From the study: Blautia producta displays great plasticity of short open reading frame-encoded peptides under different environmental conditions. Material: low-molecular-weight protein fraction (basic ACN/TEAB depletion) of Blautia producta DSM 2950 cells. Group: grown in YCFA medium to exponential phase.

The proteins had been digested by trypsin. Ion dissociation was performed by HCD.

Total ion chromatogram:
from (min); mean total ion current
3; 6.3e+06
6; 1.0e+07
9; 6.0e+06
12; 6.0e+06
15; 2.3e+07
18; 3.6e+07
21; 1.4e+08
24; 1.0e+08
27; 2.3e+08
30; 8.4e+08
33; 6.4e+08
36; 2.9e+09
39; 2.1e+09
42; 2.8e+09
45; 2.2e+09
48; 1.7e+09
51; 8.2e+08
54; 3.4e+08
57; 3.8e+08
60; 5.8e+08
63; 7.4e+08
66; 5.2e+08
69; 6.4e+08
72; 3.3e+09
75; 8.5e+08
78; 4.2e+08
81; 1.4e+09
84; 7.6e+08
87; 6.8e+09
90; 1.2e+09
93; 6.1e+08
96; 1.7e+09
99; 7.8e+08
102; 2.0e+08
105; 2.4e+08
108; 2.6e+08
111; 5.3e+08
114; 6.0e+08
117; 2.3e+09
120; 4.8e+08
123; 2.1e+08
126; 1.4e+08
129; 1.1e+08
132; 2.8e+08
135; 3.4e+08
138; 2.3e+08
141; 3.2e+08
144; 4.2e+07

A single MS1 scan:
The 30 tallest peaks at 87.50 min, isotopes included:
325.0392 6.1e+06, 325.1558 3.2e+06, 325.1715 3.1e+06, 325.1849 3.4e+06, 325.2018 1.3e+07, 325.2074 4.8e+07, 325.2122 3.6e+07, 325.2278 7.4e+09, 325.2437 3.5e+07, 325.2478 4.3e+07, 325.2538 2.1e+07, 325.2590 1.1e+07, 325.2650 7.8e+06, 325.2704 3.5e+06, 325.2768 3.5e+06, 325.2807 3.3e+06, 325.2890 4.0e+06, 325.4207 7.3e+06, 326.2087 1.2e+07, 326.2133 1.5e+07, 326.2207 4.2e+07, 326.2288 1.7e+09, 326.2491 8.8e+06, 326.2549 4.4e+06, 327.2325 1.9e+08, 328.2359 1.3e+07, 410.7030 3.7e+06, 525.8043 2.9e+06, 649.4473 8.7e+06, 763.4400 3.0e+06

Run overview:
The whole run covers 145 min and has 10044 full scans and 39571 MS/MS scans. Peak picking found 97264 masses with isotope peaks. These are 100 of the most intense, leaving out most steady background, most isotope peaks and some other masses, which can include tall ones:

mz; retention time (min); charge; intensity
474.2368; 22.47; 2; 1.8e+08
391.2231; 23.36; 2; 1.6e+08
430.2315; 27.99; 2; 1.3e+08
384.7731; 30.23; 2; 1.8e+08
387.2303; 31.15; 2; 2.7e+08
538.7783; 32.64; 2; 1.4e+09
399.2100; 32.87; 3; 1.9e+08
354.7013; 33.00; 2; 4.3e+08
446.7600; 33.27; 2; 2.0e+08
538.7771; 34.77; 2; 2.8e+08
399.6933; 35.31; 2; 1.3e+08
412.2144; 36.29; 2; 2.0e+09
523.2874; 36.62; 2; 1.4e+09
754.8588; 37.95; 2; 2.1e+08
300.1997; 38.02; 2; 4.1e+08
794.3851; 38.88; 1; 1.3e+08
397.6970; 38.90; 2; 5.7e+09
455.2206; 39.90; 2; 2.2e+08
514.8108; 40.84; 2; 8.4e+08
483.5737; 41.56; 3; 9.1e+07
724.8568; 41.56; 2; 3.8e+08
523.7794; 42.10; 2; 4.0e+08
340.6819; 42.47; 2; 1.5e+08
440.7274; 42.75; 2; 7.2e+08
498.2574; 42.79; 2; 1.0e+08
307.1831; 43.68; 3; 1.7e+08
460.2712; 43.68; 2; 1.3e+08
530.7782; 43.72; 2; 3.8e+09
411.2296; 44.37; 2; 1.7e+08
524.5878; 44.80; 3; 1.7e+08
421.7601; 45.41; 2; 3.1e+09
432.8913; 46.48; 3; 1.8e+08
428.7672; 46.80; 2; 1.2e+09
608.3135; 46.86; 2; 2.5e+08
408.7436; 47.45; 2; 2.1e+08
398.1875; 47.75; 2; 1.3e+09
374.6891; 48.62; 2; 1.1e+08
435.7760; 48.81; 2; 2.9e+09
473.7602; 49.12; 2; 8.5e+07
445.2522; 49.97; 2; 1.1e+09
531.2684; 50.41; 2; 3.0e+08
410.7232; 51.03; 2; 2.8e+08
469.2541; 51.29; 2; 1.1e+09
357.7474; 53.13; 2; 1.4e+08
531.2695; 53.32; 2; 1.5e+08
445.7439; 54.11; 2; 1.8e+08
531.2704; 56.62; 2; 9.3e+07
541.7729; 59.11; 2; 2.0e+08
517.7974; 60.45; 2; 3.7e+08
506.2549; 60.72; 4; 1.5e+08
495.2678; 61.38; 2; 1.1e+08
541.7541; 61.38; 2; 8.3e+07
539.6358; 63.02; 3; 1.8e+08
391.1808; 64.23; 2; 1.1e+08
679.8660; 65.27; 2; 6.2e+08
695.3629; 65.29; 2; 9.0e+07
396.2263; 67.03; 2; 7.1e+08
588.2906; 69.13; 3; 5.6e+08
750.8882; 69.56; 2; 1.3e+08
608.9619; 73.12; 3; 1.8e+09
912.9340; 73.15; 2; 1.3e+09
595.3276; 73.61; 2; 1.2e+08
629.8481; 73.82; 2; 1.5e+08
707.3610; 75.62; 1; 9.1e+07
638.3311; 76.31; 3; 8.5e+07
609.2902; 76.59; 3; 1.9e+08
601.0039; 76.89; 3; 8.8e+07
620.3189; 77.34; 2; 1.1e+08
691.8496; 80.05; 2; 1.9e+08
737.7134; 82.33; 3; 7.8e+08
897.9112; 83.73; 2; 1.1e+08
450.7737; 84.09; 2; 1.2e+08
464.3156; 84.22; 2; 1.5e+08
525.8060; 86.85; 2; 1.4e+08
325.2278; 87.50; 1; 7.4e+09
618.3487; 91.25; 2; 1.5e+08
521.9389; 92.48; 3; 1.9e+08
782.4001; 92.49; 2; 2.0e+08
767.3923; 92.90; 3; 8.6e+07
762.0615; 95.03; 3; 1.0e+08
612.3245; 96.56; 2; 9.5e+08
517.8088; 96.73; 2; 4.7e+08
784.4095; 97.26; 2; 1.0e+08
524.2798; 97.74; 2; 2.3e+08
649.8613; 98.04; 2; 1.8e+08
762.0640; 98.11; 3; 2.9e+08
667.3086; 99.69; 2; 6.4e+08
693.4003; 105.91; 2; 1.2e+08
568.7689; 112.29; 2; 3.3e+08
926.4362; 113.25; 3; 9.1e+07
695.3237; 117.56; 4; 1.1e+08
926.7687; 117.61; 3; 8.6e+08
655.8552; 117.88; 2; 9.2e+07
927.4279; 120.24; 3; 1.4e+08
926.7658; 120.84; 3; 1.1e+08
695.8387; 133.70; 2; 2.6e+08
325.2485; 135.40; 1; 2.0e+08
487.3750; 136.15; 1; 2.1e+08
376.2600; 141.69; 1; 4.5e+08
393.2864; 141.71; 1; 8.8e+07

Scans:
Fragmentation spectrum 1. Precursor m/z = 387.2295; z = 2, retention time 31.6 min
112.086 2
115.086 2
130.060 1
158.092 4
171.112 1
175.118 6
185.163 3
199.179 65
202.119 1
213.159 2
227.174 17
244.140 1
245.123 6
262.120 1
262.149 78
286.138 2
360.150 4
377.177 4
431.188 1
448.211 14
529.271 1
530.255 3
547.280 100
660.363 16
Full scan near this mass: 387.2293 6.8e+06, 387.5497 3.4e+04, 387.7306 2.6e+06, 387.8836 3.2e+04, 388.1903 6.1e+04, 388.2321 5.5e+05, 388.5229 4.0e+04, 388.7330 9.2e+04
Top candidate: IIVADSR
Probability: 99%
Source protein: Small ribosomal subunit protein bS16 (rpsP, A0ABX6J5R7)
What each peak is: imm R-17 (112.09); y1-17 (158.09); int VA (171.11); y1 (175.12); int IV-28 (185.16); a2 (199.18); int IV (213.16); b2 (227.17); y2-18 (244.14); y2-17 (245.12); y2 (262.15); int VAD (286.14); y3-17 (360.15); y3 (377.18); y4-17 (431.19); y4 (448.21); y5-18 (529.27); y5-17 (530.26); y5 (547.28); y6 (660.36)

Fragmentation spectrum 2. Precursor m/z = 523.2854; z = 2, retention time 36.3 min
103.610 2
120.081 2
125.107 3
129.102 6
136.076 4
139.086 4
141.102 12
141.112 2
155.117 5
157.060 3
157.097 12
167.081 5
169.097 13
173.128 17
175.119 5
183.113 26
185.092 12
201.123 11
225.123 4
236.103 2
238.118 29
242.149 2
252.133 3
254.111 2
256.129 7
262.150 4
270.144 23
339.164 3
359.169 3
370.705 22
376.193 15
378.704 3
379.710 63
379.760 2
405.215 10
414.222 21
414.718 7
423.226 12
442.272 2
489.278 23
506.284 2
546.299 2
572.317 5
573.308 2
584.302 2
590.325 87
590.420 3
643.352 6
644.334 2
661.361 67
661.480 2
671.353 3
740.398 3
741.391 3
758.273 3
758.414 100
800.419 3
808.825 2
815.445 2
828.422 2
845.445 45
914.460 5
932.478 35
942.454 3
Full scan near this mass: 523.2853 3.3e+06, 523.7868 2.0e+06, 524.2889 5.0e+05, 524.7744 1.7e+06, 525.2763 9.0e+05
Top candidate: LSSPATLNSR
Probability: 99%
Source protein: Trypsin (P00761, Sus scrofa), a common contaminant
What each peak is: int PA-28 (141.10); int SP-28 (157.10); int SP-18 (167.08); int PA (169.10); a2 (173.13); y1 (175.12); b2-18 (183.11); int SP (185.09); b2 (201.12); int SPA-18 (238.12); int SPA (256.13); y2 (262.15); b3-18 (270.14); y3-17 (359.17); y7-18^2 (370.71); y3 (376.19); y7^2 (379.71); y8-18^2 (414.22); y8-17^2 (414.72); y8^2 (423.23); y4 (489.28); y5-18 (572.32); int PATLNS (584.30); y5 (590.33); y6-18 (643.35); y6-17 (644.33); y6 (661.36); y7-18 (740.40); y7-17 (741.39); y7 (758.41); y8-17 (828.42); y8 (845.45); y9-18 (914.46); y9 (932.48)

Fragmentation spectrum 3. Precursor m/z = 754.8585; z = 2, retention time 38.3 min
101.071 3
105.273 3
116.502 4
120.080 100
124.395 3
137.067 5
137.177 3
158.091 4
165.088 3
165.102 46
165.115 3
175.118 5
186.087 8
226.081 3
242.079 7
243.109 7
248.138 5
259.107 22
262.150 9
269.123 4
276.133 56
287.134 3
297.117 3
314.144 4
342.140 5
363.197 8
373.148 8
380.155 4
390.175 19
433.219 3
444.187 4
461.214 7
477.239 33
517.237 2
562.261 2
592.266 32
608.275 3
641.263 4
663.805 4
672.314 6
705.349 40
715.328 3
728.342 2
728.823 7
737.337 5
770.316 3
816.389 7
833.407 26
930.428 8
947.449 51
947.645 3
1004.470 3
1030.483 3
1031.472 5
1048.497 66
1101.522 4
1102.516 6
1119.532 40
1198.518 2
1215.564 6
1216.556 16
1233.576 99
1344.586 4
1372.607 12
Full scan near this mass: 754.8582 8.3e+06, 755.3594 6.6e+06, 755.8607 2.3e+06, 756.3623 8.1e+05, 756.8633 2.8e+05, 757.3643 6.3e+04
Top candidate: FQNATNQLDNTSR
Probability: 99%
Source protein: Large ribosomal subunit protein uL29 (rpmC, A0ABX6JFJ2)
What each peak is: imm Q (101.07); imm F (120.08); y1-17 (158.09); y1 (175.12); int NA (186.09); int QN (243.11); a2 (248.14); b2-17 (259.11); y2 (262.15); int NAT-18 (269.12); b2 (276.13); int NAT (287.13); int QNA (314.14); y3 (363.20); b3-17 (373.15); b3 (390.18); a4 (433.22); b4-17 (444.19); b4 (461.21); y4 (477.24); b5 (562.26); y5 (592.27); y12-18^2 (672.31); y6 (705.35); y7 (833.41); y8-17 (930.43); y8 (947.45); y9-18 (1030.48); y9-17 (1031.47); y9 (1048.50); y10-18 (1101.52); y10-17 (1102.52); y10 (1119.53); y11-18 (1215.56); y11-17 (1216.56); y11 (1233.58)

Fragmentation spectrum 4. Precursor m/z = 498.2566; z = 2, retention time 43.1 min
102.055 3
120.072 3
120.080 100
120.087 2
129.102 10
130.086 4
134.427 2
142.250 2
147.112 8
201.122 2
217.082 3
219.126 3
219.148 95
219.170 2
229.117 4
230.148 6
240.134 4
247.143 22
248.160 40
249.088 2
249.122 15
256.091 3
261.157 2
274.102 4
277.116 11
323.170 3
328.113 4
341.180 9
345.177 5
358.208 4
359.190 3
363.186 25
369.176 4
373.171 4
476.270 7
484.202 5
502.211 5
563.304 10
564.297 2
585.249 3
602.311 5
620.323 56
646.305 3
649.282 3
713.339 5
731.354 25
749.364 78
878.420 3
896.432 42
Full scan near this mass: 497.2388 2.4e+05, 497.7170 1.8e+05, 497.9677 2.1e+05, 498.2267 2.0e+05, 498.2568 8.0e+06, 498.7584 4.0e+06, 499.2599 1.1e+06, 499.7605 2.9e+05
Top candidate: VFEGSIDTK
Probability: 99%
Source protein: Head decoration protein (GXM18_17885, A0ABX6JAP1)
What each peak is: imm E (102.06); imm F (120.08); y1-18 (129.10); y1-17 (130.09); y1 (147.11); int SI (201.12); int DT (217.08); a2 (219.15); int ID (229.12); y2-18 (230.15); b2 (247.14); y2 (248.16); int FE-28 (249.12); int EGS-18 (256.09); int EGS (274.10); int FE (277.12); y3-18 (345.18); y3 (363.19); int GSID (373.17); y4 (476.27); y5 (563.30); y6-18 (602.31); y6 (620.32); y7-18 (731.35); y7 (749.36); y8-18 (878.42); y8 (896.43)

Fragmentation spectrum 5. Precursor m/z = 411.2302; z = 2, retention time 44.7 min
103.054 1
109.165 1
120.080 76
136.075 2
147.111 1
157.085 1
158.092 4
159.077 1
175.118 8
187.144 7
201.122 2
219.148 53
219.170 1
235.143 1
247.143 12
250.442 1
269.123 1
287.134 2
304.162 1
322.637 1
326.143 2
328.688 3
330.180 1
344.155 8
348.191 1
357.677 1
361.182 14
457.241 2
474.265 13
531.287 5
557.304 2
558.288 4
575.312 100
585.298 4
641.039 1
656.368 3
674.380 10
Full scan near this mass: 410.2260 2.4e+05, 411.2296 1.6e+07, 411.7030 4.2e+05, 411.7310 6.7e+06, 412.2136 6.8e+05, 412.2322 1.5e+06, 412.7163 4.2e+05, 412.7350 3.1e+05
Top candidate: FVTIGER
Probability: 99%
Source protein: Dihydropteroate synthase (GXM18_01145, A0ABX6J5X4)
What each peak is: imm F (120.08); y1-17 (158.09); y1 (175.12); int VT (201.12); a2 (219.15); b2 (247.14); y2-17 (287.13); y2 (304.16); y6-18^2 (328.69); b3-18 (330.18); y3-17 (344.16); b3 (348.19); y3 (361.18); y4-17 (457.24); y4 (474.27); y5-18 (557.30); y5-17 (558.29); y5 (575.31); y6-18 (656.37); y6 (674.38)

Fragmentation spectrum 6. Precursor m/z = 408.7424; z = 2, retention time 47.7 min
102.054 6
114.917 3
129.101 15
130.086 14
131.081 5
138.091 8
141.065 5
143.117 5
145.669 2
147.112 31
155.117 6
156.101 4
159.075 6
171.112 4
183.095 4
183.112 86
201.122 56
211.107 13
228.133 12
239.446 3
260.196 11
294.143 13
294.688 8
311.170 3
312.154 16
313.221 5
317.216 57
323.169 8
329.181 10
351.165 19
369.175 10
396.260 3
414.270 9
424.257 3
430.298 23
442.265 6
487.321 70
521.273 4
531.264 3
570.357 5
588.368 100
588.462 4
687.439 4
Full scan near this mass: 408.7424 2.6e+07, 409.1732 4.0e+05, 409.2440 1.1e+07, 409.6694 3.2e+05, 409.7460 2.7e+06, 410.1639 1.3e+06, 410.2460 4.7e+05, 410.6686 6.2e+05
Top candidate: EVTGLGLK
Probability: 90%
Source protein: Large ribosomal subunit protein bL12 (rplL, A0ABX6JDT4)
What each peak is: a1 (102.05); y1-18 (129.10); y1-17 (130.09); int TG-28 (131.08); int TG-18 (141.07); int GL-28 (143.12); y1 (147.11); int TG (159.08); int GL (171.11); a2 (201.12); b2-18 (211.11); int GLG (228.13); y2 (260.20); y6^2 (294.69); b3-18 (312.15); y3 (317.22); int TGLG (329.18); b4-18 (369.18); y4 (430.30); y5 (487.32); y6-18 (570.36); y6 (588.37); y7 (687.44)

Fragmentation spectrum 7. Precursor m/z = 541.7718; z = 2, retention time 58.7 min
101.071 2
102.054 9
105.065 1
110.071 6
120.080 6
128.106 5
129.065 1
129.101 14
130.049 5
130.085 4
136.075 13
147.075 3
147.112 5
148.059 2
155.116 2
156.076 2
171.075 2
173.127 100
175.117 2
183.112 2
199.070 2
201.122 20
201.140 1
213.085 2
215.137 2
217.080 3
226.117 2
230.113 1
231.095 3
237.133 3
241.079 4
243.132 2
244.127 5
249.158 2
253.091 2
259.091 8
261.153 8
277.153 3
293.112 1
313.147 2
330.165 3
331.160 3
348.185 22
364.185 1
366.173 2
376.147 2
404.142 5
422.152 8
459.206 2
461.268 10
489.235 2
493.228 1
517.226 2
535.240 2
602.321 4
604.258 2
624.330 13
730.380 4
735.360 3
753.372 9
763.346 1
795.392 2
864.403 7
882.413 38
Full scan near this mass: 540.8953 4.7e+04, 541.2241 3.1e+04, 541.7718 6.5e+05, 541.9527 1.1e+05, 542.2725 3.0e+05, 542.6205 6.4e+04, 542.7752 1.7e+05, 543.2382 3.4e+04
Top candidate: SIEEYLSNK
Probability: 99%
Source protein: HPr family phosphocarrier protein (GXM18_19825, A0ABX6JFW6)
What each peak is: imm E (102.05); y1-18 (129.10); y1-17 (130.09); imm Y (136.08); y1 (147.11); a2 (173.13); b2-18 (183.11); b2 (201.12); int IE-28 (215.14); int EE-28 (231.10); int EE-18 (241.08); int IE (243.13); y2-17 (244.13); int YL-28 (249.16); int EE (259.09); y2 (261.15); int YL (277.15); int EY (293.11); b3 (330.17); y3-17 (331.16); y3 (348.19); int YLS (364.19); int EEY-18 (404.14); int EEY (422.15); b4 (459.21); y4 (461.27); int EYLS (493.23); b5-18 (604.26); y5 (624.33); y6 (753.37); y7-18 (864.40); y7 (882.41)

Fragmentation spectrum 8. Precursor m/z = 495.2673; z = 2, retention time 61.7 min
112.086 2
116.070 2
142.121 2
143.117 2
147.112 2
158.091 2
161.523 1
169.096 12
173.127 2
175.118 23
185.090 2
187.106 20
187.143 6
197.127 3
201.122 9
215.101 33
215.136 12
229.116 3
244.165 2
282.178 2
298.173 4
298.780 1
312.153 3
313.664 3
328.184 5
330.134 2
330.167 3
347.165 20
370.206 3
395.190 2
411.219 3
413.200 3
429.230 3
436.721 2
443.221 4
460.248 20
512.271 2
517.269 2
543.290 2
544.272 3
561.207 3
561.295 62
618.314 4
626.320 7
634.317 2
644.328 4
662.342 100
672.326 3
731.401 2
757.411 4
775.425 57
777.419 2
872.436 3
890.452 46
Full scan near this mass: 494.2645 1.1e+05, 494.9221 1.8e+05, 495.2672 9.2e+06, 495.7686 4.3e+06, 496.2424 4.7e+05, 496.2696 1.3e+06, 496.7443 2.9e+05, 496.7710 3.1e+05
Top candidate: VDITTLGDR
Probability: 99%
Source protein: Uncharacterized protein (GXM18_17850, A0ABX6JEM5)
What each peak is: imm R-17 (112.09); y1-17 (158.09); y1 (175.12); a2 (187.11); int IT-28 (187.14); int IT-18 (197.13); int DI-28 (201.12); b2 (215.10); int IT (215.14); int DI (229.12); b3 (328.18); y3 (347.17); b4-18 (411.22); b4 (429.23); y8-18^2 (436.72); y4-17 (443.22); y4 (460.25); b5-18 (512.27); y5-18 (543.29); y5-17 (544.27); y5 (561.30); y6-18 (644.33); y6 (662.34); y7-18 (757.41); y7 (775.43); y8-18 (872.44); y8 (890.45)

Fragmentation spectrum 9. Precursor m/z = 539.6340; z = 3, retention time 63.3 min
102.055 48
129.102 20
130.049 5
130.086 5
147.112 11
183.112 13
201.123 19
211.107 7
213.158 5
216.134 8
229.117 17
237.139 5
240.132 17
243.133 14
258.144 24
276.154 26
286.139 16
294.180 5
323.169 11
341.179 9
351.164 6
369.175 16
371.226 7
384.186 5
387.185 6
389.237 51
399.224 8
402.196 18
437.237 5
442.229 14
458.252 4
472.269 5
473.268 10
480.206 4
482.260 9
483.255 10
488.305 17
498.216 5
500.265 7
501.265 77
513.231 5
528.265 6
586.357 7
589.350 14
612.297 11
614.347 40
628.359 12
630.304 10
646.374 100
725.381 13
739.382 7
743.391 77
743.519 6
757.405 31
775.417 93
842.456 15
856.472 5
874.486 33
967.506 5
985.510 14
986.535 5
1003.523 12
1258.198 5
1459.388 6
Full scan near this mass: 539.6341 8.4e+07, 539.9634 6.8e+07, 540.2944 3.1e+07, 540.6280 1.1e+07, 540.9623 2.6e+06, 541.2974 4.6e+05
Top candidate: SKADVIEVEGTVLEK
Probability: 90%
Source protein: Translation initiation factor IF-1 (infA, A0ABX6JG12)
What each peak is: imm E (102.06); y1-18 (129.10); y1-17 (130.09); y1 (147.11); int TV-18 (183.11); int TV (201.12); int EV-18 (211.11); int VI (213.16); b2 (216.13); int EV (229.12); int IE (243.13); y2-18 (258.14); y2 (276.15); int ADV (286.14); y3-18 (371.23); b4-18 (384.19); int VEGT (387.19); y3 (389.24); int ADVI (399.22); b4 (402.20); a5 (473.27); b5-18 (483.26); y4 (488.31); b5 (501.27); y5 (589.35); b6 (614.35); y6-18 (628.36); y6 (646.37); b7-18 (725.38); b7 (743.39); y7-18 (757.41); y7 (775.42); b8 (842.46); y8-18 (856.47); y8 (874.49); y9-18 (985.51); y9 (1003.52)

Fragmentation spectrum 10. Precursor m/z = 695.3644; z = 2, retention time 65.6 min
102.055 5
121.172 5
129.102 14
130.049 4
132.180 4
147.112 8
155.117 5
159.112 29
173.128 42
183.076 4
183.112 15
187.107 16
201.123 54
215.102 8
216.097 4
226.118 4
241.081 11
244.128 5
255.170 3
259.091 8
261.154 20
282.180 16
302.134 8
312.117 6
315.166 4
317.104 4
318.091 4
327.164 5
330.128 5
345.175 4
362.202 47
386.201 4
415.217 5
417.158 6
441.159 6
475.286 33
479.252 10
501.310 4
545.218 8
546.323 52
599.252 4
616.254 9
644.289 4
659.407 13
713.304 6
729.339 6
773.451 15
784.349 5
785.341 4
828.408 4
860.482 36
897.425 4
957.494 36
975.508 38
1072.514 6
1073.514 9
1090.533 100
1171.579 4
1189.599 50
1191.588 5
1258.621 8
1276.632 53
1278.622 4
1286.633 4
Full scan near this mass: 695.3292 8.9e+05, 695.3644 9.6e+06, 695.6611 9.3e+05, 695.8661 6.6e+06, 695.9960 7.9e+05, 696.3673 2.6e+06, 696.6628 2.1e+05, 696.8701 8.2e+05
Top candidate: ISVDDSNIALTNK
Probability: 99%
Source protein: WxL domain-containing protein (GXM18_15590, A0ABX6JDN2)
What each peak is: y1-18 (129.10); y1 (147.11); int SV-28 (159.11); a2 (173.13); b2-18 (183.11); int SV (187.11); b2 (201.12); int VD (215.10); int TN (216.10); y2-17 (244.13); y2 (261.15); b3-18 (282.18); int SVD (302.13); int SNI (315.17); int DDS (318.09); int VDD (330.13); y3-17 (345.18); y3 (362.20); int SNIA (386.20); b4 (415.22); int SVDD (417.16); y4 (475.29); y9-18^2 (479.25); y5 (546.32); y6 (659.41); b7-18 (713.30); y7 (773.45); y8 (860.48); b9-18 (897.43); y9-18 (957.49); y9 (975.51); y10-18 (1072.51); y10-17 (1073.51); y10 (1090.53); y11 (1189.60); y12-18 (1258.62); y12 (1276.63)

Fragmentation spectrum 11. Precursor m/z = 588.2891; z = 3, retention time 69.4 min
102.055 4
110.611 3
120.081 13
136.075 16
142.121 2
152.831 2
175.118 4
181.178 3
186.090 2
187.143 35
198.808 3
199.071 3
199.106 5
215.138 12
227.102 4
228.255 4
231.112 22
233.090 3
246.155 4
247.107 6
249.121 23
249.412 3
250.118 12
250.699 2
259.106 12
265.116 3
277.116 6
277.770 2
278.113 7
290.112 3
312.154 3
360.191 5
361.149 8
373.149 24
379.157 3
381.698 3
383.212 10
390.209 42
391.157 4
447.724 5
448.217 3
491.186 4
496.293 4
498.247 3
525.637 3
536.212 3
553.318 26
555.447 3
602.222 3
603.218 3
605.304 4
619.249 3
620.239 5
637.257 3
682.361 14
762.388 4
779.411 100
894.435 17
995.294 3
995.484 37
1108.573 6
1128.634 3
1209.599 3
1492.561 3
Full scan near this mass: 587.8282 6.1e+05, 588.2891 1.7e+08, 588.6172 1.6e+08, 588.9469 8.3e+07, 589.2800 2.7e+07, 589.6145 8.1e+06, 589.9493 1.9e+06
Top candidate: EFNYTITDPEGIHAR
Probability: 90%
Source protein: HPr family phosphocarrier protein (GXM18_13170, A0ABX6J8F5)
What each peak is: a1 (102.06); imm F (120.08); imm Y (136.08); y1 (175.12); int TI-28 (187.14); int PE-28 (199.11); int TI (215.14); int PE (227.10); y2 (246.16); int YT-18 (247.11); a2 (249.12); int NY-28 (250.12); b2-18 (259.11); int YT (265.12); b2 (277.12); int NY (278.11); int NYT-18 (361.15); b3-18 (373.15); int NYT (379.16); y7-17^2 (381.70); y3 (383.21); y7^2 (390.21); b3 (391.16); y8^2 (447.72); y4 (496.29); y9^2 (498.25); b4-18 (536.21); y5 (553.32); y11^2 (605.30); b5-18 (637.26); y6 (682.36); y7-17 (762.39); y7 (779.41); y8 (894.44); y9 (995.48); y10 (1108.57); y11 (1209.60)

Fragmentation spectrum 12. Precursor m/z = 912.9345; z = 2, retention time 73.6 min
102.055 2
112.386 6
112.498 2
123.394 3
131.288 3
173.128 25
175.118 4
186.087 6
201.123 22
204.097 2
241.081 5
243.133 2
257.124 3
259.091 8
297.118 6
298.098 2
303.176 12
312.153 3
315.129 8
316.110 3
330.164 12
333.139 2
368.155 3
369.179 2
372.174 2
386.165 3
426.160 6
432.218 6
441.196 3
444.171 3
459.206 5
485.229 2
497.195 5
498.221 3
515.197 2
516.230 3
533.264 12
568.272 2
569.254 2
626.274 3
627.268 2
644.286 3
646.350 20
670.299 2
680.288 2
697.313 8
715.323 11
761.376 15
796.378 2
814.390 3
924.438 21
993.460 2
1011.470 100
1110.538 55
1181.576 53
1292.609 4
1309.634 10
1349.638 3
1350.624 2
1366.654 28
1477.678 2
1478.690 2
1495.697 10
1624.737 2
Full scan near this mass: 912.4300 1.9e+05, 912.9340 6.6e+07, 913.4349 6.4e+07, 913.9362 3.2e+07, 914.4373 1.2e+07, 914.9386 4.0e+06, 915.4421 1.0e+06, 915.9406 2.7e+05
Top candidate: SLEEGQAVSYDLTEGAR
Probability: 99%
Source protein: Cold-shock protein (GXM18_07700, A0ABX6J5K1)
What each peak is: imm E (102.06); a2 (173.13); y1 (175.12); int GQ (186.09); b2 (201.12); int EE-18 (241.08); int LE (243.13); int GQA (257.12); int EE (259.09); int EGQ-18 (297.12); y3 (303.18); b3-18 (312.15); int EGQ (315.13); int EEG (316.11); b3 (330.16); int LEE (372.17); int EGQA (386.17); y4 (432.22); b4-18 (441.20); int EEGQ (444.17); b4 (459.21); b5-18 (498.22); b5 (516.23); y5 (533.26); b6-18 (626.27); b6 (644.29); y6 (646.35); b7-18 (697.31); b7 (715.32); y7 (761.38); b8-18 (796.38); b8 (814.39); y8 (924.44); y9-18 (993.46); y9 (1011.47); y10 (1110.54); y11 (1181.58); y12 (1309.63); y13-17 (1349.64); y13 (1366.65); y14-18 (1477.68); y14-18 13C (1478.69); y14 (1495.70); y15 (1624.74)

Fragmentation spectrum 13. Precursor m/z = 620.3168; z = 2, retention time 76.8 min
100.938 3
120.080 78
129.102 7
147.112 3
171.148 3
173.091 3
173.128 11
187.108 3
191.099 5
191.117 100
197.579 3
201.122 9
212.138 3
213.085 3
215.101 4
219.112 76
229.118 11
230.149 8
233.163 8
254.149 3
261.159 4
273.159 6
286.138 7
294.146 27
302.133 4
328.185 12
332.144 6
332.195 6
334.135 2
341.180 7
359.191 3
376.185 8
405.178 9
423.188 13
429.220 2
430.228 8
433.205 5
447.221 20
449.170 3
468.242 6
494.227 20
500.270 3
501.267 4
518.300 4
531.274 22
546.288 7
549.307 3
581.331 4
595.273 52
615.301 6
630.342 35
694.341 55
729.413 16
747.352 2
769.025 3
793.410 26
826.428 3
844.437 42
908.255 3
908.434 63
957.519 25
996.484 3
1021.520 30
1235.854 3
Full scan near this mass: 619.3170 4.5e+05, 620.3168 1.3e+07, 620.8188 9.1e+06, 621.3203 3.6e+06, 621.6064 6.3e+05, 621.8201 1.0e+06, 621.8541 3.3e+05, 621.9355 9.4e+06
Top candidate: AFIDVVTAEM[Oxidation]K
Probability: 99%
Source protein: HU family DNA-binding protein (GXM18_22690, A0ABX6JHC0)
What each peak is: imm F (120.08); y1-18 (129.10); y1 (147.11); int TA (173.09); int VT-28 (173.13); int DV-28 (187.11); a2 (191.12); int VT (201.12); int DV (215.10); b2 (219.11); int ID (229.12); y2-64 (230.15); int FI-28 (233.16); int FI (261.16); y2 (294.15); int TAE (302.13); int IDV (328.19); b3 (332.20); y3-64 (359.19); int FID (376.19); y3-18 (405.18); y3 (423.19); y4-64 (430.23); b4 (447.22); int TAEM[Oxidation] (449.17); y4 (494.23); y5-64 (531.27); b5 (546.29); y5 (595.27); y6-64 (630.34); y6 (694.34); y7-64 (729.41); y7 (793.41); y8-64 (844.44); y8 (908.43); y9-64 (957.52); y9 (1021.52)

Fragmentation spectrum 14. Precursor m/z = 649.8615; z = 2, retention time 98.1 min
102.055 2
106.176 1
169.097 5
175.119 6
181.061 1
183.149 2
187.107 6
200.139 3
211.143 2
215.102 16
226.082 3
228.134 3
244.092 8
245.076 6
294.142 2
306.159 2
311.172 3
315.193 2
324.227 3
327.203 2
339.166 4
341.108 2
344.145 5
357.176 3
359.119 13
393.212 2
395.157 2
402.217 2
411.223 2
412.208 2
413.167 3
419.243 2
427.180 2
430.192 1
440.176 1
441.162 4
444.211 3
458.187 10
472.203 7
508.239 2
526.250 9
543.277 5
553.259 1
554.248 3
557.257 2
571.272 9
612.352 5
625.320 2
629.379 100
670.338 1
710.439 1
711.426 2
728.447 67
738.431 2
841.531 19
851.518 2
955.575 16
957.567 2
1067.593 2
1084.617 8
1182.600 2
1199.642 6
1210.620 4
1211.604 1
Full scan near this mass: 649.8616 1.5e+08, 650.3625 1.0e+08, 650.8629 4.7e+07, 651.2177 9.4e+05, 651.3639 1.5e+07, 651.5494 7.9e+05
Top candidate: VDENIVPILMR
Probability: 99%
Source protein: DUF1858 domain-containing protein (GXM18_22615, A0ABX6JGS8)
What each peak is: imm E (102.06); y1 (175.12); int PI-28 (183.15); a2 (187.11); int NI-28 (200.14); int PI (211.14); b2 (215.10); int EN-18 (226.08); int NI (228.13); int EN (244.09); int DE (245.08); y2 (306.16); y5^2 (315.19); int PIL (324.23); int NIV (327.20); int ENI-18 (339.17); int DEN-18 (341.11); b3 (344.15); int ENI (357.18); int DEN (359.12); y3-17 (402.22); y3 (419.24); a4 (430.19); b4-18 (440.18); b4-17 (441.16); b4 (458.19); int DENI (472.20); a5 (543.28); b5-18 (553.26); b5-17 (554.25); b5 (571.27); y5-17 (612.35); y5 (629.38); b6 (670.34); y6-17 (711.43); y6 (728.45); y7 (841.53); y8 (955.58); y9-17 (1067.59); y9 (1084.62); y10 (1199.64)

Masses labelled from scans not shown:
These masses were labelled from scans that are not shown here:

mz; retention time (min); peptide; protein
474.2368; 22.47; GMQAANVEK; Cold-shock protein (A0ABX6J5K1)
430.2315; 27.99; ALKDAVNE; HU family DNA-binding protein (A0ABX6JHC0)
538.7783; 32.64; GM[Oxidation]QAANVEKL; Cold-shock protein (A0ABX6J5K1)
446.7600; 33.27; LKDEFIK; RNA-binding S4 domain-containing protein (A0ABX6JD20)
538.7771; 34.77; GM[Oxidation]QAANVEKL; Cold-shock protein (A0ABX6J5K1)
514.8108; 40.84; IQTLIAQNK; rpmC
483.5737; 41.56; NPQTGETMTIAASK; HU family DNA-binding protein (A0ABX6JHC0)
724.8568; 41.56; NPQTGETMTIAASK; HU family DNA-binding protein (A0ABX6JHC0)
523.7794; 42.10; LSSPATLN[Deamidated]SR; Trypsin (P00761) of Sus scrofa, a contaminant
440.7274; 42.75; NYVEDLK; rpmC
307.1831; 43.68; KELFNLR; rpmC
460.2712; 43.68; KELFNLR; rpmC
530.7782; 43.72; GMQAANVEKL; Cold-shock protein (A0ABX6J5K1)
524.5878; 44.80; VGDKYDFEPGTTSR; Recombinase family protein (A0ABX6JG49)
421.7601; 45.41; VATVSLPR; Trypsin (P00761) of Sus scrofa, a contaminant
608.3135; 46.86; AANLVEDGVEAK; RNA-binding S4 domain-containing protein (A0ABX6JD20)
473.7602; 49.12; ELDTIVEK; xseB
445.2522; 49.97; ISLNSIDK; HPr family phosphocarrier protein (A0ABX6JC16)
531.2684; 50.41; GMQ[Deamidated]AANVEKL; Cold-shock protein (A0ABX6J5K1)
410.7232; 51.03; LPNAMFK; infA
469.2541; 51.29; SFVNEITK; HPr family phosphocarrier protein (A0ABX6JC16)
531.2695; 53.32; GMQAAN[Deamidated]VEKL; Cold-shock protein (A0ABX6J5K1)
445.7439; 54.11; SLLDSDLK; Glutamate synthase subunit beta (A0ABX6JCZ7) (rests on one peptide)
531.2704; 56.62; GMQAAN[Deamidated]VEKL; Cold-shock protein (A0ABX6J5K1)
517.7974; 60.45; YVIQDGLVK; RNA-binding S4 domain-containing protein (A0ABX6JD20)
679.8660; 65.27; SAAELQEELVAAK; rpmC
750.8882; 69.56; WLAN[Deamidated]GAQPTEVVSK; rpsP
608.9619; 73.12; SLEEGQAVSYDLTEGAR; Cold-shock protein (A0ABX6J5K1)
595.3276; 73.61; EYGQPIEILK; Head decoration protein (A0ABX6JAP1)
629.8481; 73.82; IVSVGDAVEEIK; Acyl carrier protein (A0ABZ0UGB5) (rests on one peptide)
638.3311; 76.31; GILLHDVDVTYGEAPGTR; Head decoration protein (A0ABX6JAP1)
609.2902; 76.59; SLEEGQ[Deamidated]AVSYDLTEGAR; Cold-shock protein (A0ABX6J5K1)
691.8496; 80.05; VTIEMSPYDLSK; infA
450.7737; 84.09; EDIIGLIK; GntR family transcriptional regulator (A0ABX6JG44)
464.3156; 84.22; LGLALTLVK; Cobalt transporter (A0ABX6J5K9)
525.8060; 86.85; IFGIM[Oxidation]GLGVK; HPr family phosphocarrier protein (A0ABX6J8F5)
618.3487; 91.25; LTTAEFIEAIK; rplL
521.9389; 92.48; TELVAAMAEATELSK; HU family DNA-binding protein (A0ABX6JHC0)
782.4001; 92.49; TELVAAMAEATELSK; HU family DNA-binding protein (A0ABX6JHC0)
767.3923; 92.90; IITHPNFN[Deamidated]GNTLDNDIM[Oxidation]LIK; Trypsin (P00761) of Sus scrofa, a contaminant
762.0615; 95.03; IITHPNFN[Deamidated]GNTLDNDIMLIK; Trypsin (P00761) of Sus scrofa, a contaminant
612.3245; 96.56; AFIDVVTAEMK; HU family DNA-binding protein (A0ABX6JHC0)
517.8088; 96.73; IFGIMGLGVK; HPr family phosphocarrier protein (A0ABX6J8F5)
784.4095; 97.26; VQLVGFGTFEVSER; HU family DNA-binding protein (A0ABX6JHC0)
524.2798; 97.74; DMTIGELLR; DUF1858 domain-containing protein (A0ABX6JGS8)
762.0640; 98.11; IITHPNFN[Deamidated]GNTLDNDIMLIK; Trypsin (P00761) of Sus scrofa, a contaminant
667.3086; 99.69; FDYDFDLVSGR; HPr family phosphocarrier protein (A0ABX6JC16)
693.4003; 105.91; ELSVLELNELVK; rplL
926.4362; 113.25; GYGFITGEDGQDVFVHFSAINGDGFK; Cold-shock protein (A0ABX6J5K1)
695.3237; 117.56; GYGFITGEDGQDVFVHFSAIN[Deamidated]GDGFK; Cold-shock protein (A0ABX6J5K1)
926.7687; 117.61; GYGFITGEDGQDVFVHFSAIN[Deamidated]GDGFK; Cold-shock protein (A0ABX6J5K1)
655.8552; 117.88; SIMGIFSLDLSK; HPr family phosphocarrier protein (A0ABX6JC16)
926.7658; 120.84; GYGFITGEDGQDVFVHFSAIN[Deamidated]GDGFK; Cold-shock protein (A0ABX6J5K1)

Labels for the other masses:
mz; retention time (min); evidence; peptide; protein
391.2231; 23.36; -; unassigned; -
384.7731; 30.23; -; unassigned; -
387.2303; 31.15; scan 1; IIVADSR; rpsP
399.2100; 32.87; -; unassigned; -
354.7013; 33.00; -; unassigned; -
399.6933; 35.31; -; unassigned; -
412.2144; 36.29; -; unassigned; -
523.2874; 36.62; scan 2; LSSPATLNSR; Trypsin (P00761) of Sus scrofa, a contaminant
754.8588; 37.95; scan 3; FQNATNQLDNTSR; rpmC
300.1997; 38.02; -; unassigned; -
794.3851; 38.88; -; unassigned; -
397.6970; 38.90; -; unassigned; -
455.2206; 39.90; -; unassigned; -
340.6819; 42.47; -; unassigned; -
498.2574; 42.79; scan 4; VFEGSIDTK; Head decoration protein (A0ABX6JAP1)
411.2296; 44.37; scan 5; FVTIGER; Dihydropteroate synthase (A0ABX6J5X4)
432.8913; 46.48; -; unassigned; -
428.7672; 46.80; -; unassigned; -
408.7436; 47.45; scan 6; EVTGLGLK; rplL
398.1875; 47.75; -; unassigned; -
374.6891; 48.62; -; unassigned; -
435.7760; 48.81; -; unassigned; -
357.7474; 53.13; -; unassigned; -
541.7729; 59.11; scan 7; SIEEYLSNK; HPr family phosphocarrier protein (A0ABX6JFW6)
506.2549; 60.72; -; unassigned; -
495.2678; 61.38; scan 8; VDITTLGDR; Uncharacterized protein (A0ABX6JEM5)
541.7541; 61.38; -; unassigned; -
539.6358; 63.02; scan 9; SKADVIEVEGTVLEK; infA
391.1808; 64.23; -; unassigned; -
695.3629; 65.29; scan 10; ISVDDSNIALTNK; WxL domain-containing protein (A0ABX6JDN2)
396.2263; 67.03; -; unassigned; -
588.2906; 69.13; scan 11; EFNYTITDPEGIHAR; HPr family phosphocarrier protein (A0ABX6J8F5)
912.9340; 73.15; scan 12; SLEEGQAVSYDLTEGAR; Cold-shock protein (A0ABX6J5K1)
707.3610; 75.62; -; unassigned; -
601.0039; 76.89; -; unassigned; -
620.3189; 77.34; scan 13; AFIDVVTAEM[Oxidation]K; HU family DNA-binding protein (A0ABX6JHC0)
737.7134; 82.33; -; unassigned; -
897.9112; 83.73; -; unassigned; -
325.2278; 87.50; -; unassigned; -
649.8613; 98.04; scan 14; VDENIVPILMR; DUF1858 domain-containing protein (A0ABX6JGS8)
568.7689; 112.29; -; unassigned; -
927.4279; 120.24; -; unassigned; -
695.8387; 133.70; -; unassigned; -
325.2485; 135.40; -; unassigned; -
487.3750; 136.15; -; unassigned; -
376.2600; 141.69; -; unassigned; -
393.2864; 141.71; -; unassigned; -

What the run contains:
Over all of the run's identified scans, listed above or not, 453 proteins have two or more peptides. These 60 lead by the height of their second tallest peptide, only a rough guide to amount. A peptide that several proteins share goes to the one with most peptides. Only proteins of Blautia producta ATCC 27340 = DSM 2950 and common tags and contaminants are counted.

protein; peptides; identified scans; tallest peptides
Cold-shock protein (GXM18_07700, A0ABX6J5K1); 32; 463; 3.8e+09 1.8e+09 8.6e+08
Trypsin (P00761, Sus scrofa), a common contaminant; 38; 257; 3.1e+09 1.4e+09 2.9e+08
HPr family phosphocarrier protein (GXM18_20570, A0ABX6JC16); 20; 133; 1.1e+09 1.1e+09 6.4e+08
Large ribosomal subunit protein uL29 (rpmC, A0ABX6JFJ2); 12; 80; 8.4e+08 7.2e+08 6.2e+08
HPr family phosphocarrier protein (GXM18_13170, A0ABX6J8F5); 20; 158; 6.0e+08 5.6e+08 4.7e+08
HU family DNA-binding protein (GXM18_22690, A0ABX6JHC0); 22; 264; 9.5e+08 3.8e+08 2.0e+08
RNA-binding S4 domain-containing protein (GXM18_14775, A0ABX6JD20); 7; 41; 3.7e+08 2.5e+08 2.0e+08
Translation initiation factor IF-1 (infA, A0ABX6JG12); 12; 120; 2.8e+08 1.9e+08 1.8e+08
DUF1858 domain-containing protein (GXM18_22615, A0ABX6JGS8); 5; 51; 2.3e+08 1.8e+08 7.6e+05
Large ribosomal subunit protein bL12 (rplL, A0ABX6JDT4); 8; 25; 2.1e+08 1.5e+08 1.2e+08
Small ribosomal subunit protein bS16 (rpsP, A0ABX6J5R7); 14; 44; 2.7e+08 1.3e+08 3.2e+07
Head decoration protein (GXM18_17885, A0ABX6JAP1); 7; 23; 1.2e+08 1.0e+08 8.5e+07
ATPase (GXM18_12065, A0ABX6J7V3); 11; 49; 8.1e+07 8.0e+07 5.4e+07
Dihydropteroate synthase (GXM18_01145, A0ABX6J5X4); 24; 81; 1.7e+08 7.7e+07 6.7e+07
GntR family transcriptional regulator (GXM18_20745, A0ABX6JG44); 6; 16; 1.2e+08 7.5e+07 3.2e+06
Uncharacterized protein (BLCOC_09320, A0ABZ0U5V3); 4; 43; 7.4e+07 6.9e+07 4.6e+05
Cobalt transporter (GXM18_01100, A0ABX6J5K9); 5; 17; 1.5e+08 6.5e+07 1.9e+07
Uncharacterized protein (GXM18_27665, A0ABX6JFN6); 5; 11; 7.1e+07 6.1e+07 1.5e+07
Exodeoxyribonuclease 7 small subunit (xseB, A0ABX6JFU4); 6; 26; 8.5e+07 4.7e+07 3.6e+07
Uncharacterized protein (GXM18_17680, A0ABX6JAL3); 3; 23; 8.3e+07 3.2e+07 1.9e+07
Hemerythrin family protein (GXM18_00010, A0ABX6J1R2); 6; 30; 3.2e+07 3.0e+07 1.3e+07
UPF0297 protein GXM18_20580 (GXM18_20580, A0ABX6JEF4); 11; 52; 4.7e+07 2.8e+07 1.2e+07
DNA-directed RNA polymerase subunit omega (rpoZ, A0ABX6J3U9); 6; 16; 4.7e+07 2.7e+07 9.2e+05
Uncharacterized protein (GXM18_25265, A0ABX6JI36); 3; 10; 5.0e+07 2.4e+07 9.6e+06
Uncharacterized protein (GXM18_17850, A0ABX6JEM5); 3; 6; 1.1e+08 2.4e+07 1.3e+06
Fumarate hydratase (GXM18_18340, A0ABX6JD79); 9; 20; 2.6e+07 2.2e+07 1.2e+07
NADH peroxidase (GXM18_15300, A0ABX6J9Q3); 13; 40; 7.4e+07 2.1e+07 1.4e+07
UPF0210 protein GXM18_00660 (GXM18_00660, A0ABX6J226); 7; 11; 2.8e+07 2.1e+07 3.3e+06
phosphoenolpyruvate carboxykinase (ATP) (GXM18_05225, A0ABX6J4J0); 18; 35; 2.0e+07 1.9e+07 1.1e+07
DUF1657 domain-containing protein (GXM18_18395, A0ABX6JAW9); 7; 18; 2.0e+07 1.9e+07 1.3e+07
UPF0291 protein GXM18_03745 (GXM18_03745, A0ABX6J5X5); 7; 14; 4.0e+07 1.9e+07 7.3e+06
DUF1292 domain-containing protein (GXM18_20590, A0ABX6JC28); 13; 48; 3.3e+07 1.8e+07 4.8e+06
Ferredoxin (GXM18_22610, A0ABX6JHA4); 13; 45; 2.3e+07 1.8e+07 1.4e+07
Formate acetyltransferase (pflB, A0ABX6J4K2); 12; 19; 2.0e+07 1.8e+07 8.6e+06
Helix-turn-helix transcriptional regulator (GXM18_11905, A0ABX6JBJ5); 4; 12; 2.7e+07 1.8e+07 8.9e+06
WxL domain-containing protein (GXM18_15590, A0ABX6JDN2); 12; 42; 9.0e+07 1.7e+07 1.7e+07
Disulfide reductase (GXM18_18295, A0ABX6JEQ8); 9; 13; 1.7e+07 1.7e+07 1.6e+07
HIT family protein (GXM18_12455, A0ABX6J881); 5; 13; 2.9e+07 1.7e+07 7.8e+06
Molecular chaperone Hsp90 (GXM18_09995, A0ABX6J937); 3; 9; 5.3e+07 1.7e+07 1.9e+05
Class II fructose-1,6-bisphosphate aldolase (fba, A0ABX6J8I1); 13; 35; 1.8e+07 1.5e+07 9.7e+06
Fe-S cluster assembly scaffold protein NifU (nifU, A0ABX6JJR7); 7; 26; 2.0e+07 1.4e+07 8.3e+06
Large ribosomal subunit protein uL30 (rpmD, A0ABX6JFH4); 4; 12; 1.8e+07 1.4e+07 1.2e+07
N5-carboxyaminoimidazole ribonucleotide mutase (purE, A0ABX6J5P3); 9; 26; 1.4e+07 1.3e+07 8.0e+06
Copper-exporting P-type ATPase (GXM18_23625, A0ABX6JHA8); 7; 20; 3.5e+07 1.3e+07 7.9e+06
Aspartyl/glutamyl-tRNA(Asn/Gln) amidotransferase subunit C (gatC, A0ABX6J8X1); 10; 46; 2.5e+07 1.2e+07 9.3e+06
Adenylate kinase (adk, A0ABX6JBR7); 13; 32; 1.3e+07 1.2e+07 9.5e+06
Recombinase family protein (GXM18_05160, A0ABX6JG49); 4; 15; 1.7e+08 1.2e+07 8.2e+06
DUF1292 domain-containing protein (GXM18_08345, A0ABX6J9E7); 4; 6; 1.6e+07 1.2e+07 1.2e+06
ABC transporter substrate-binding protein (GXM18_05365, A0ABX6J4D7); 15; 26; 1.8e+07 1.1e+07 9.2e+06
Co-chaperonin GroES (groES, A0ABX6JC23); 6; 16; 1.5e+07 1.1e+07 8.3e+06
V-type ATP synthase subunit F (GXM18_12040, A0ABX6J807); 7; 11; 2.1e+07 1.0e+07 7.8e+06
LPXTG cell wall anchor domain-containing protein (GXM18_00980, A0ABX6JG19); 10; 17; 1.3e+07 9.5e+06 5.6e+06
HTH-type transcriptional repressor KstR2 (kstR2_2, A0A4P6M4E3); 6; 15; 1.6e+07 9.5e+06 3.7e+06
TnpV protein (GXM18_07905, A0ABX6JEX8); 3; 7; 1.5e+07 9.5e+06 5.5e+06
Iron-containing alcohol dehydrogenase (GXM18_03900, A0ABX6J7A6); 11; 23; 1.0e+07 9.4e+06 3.1e+06
DUF6673 domain-containing protein (GXM18_27475, A0ABX6JF96); 5; 18; 1.1e+07 9.1e+06 5.0e+06
Uncharacterized protein (GXM18_17650, A0ABX6JER7); 6; 41; 3.4e+07 8.9e+06 6.1e+06
ATPase (GXM18_13045, A0ABX6J8B6); 10; 15; 2.1e+07 8.9e+06 4.1e+06
N-acetyltransferase (GXM18_06455, A0ABX6J514); 6; 17; 1.1e+07 8.6e+06 4.8e+06
Ferritin (GXM18_18780, A0ABX6JB43); 10; 22; 2.5e+07 8.3e+06 6.5e+06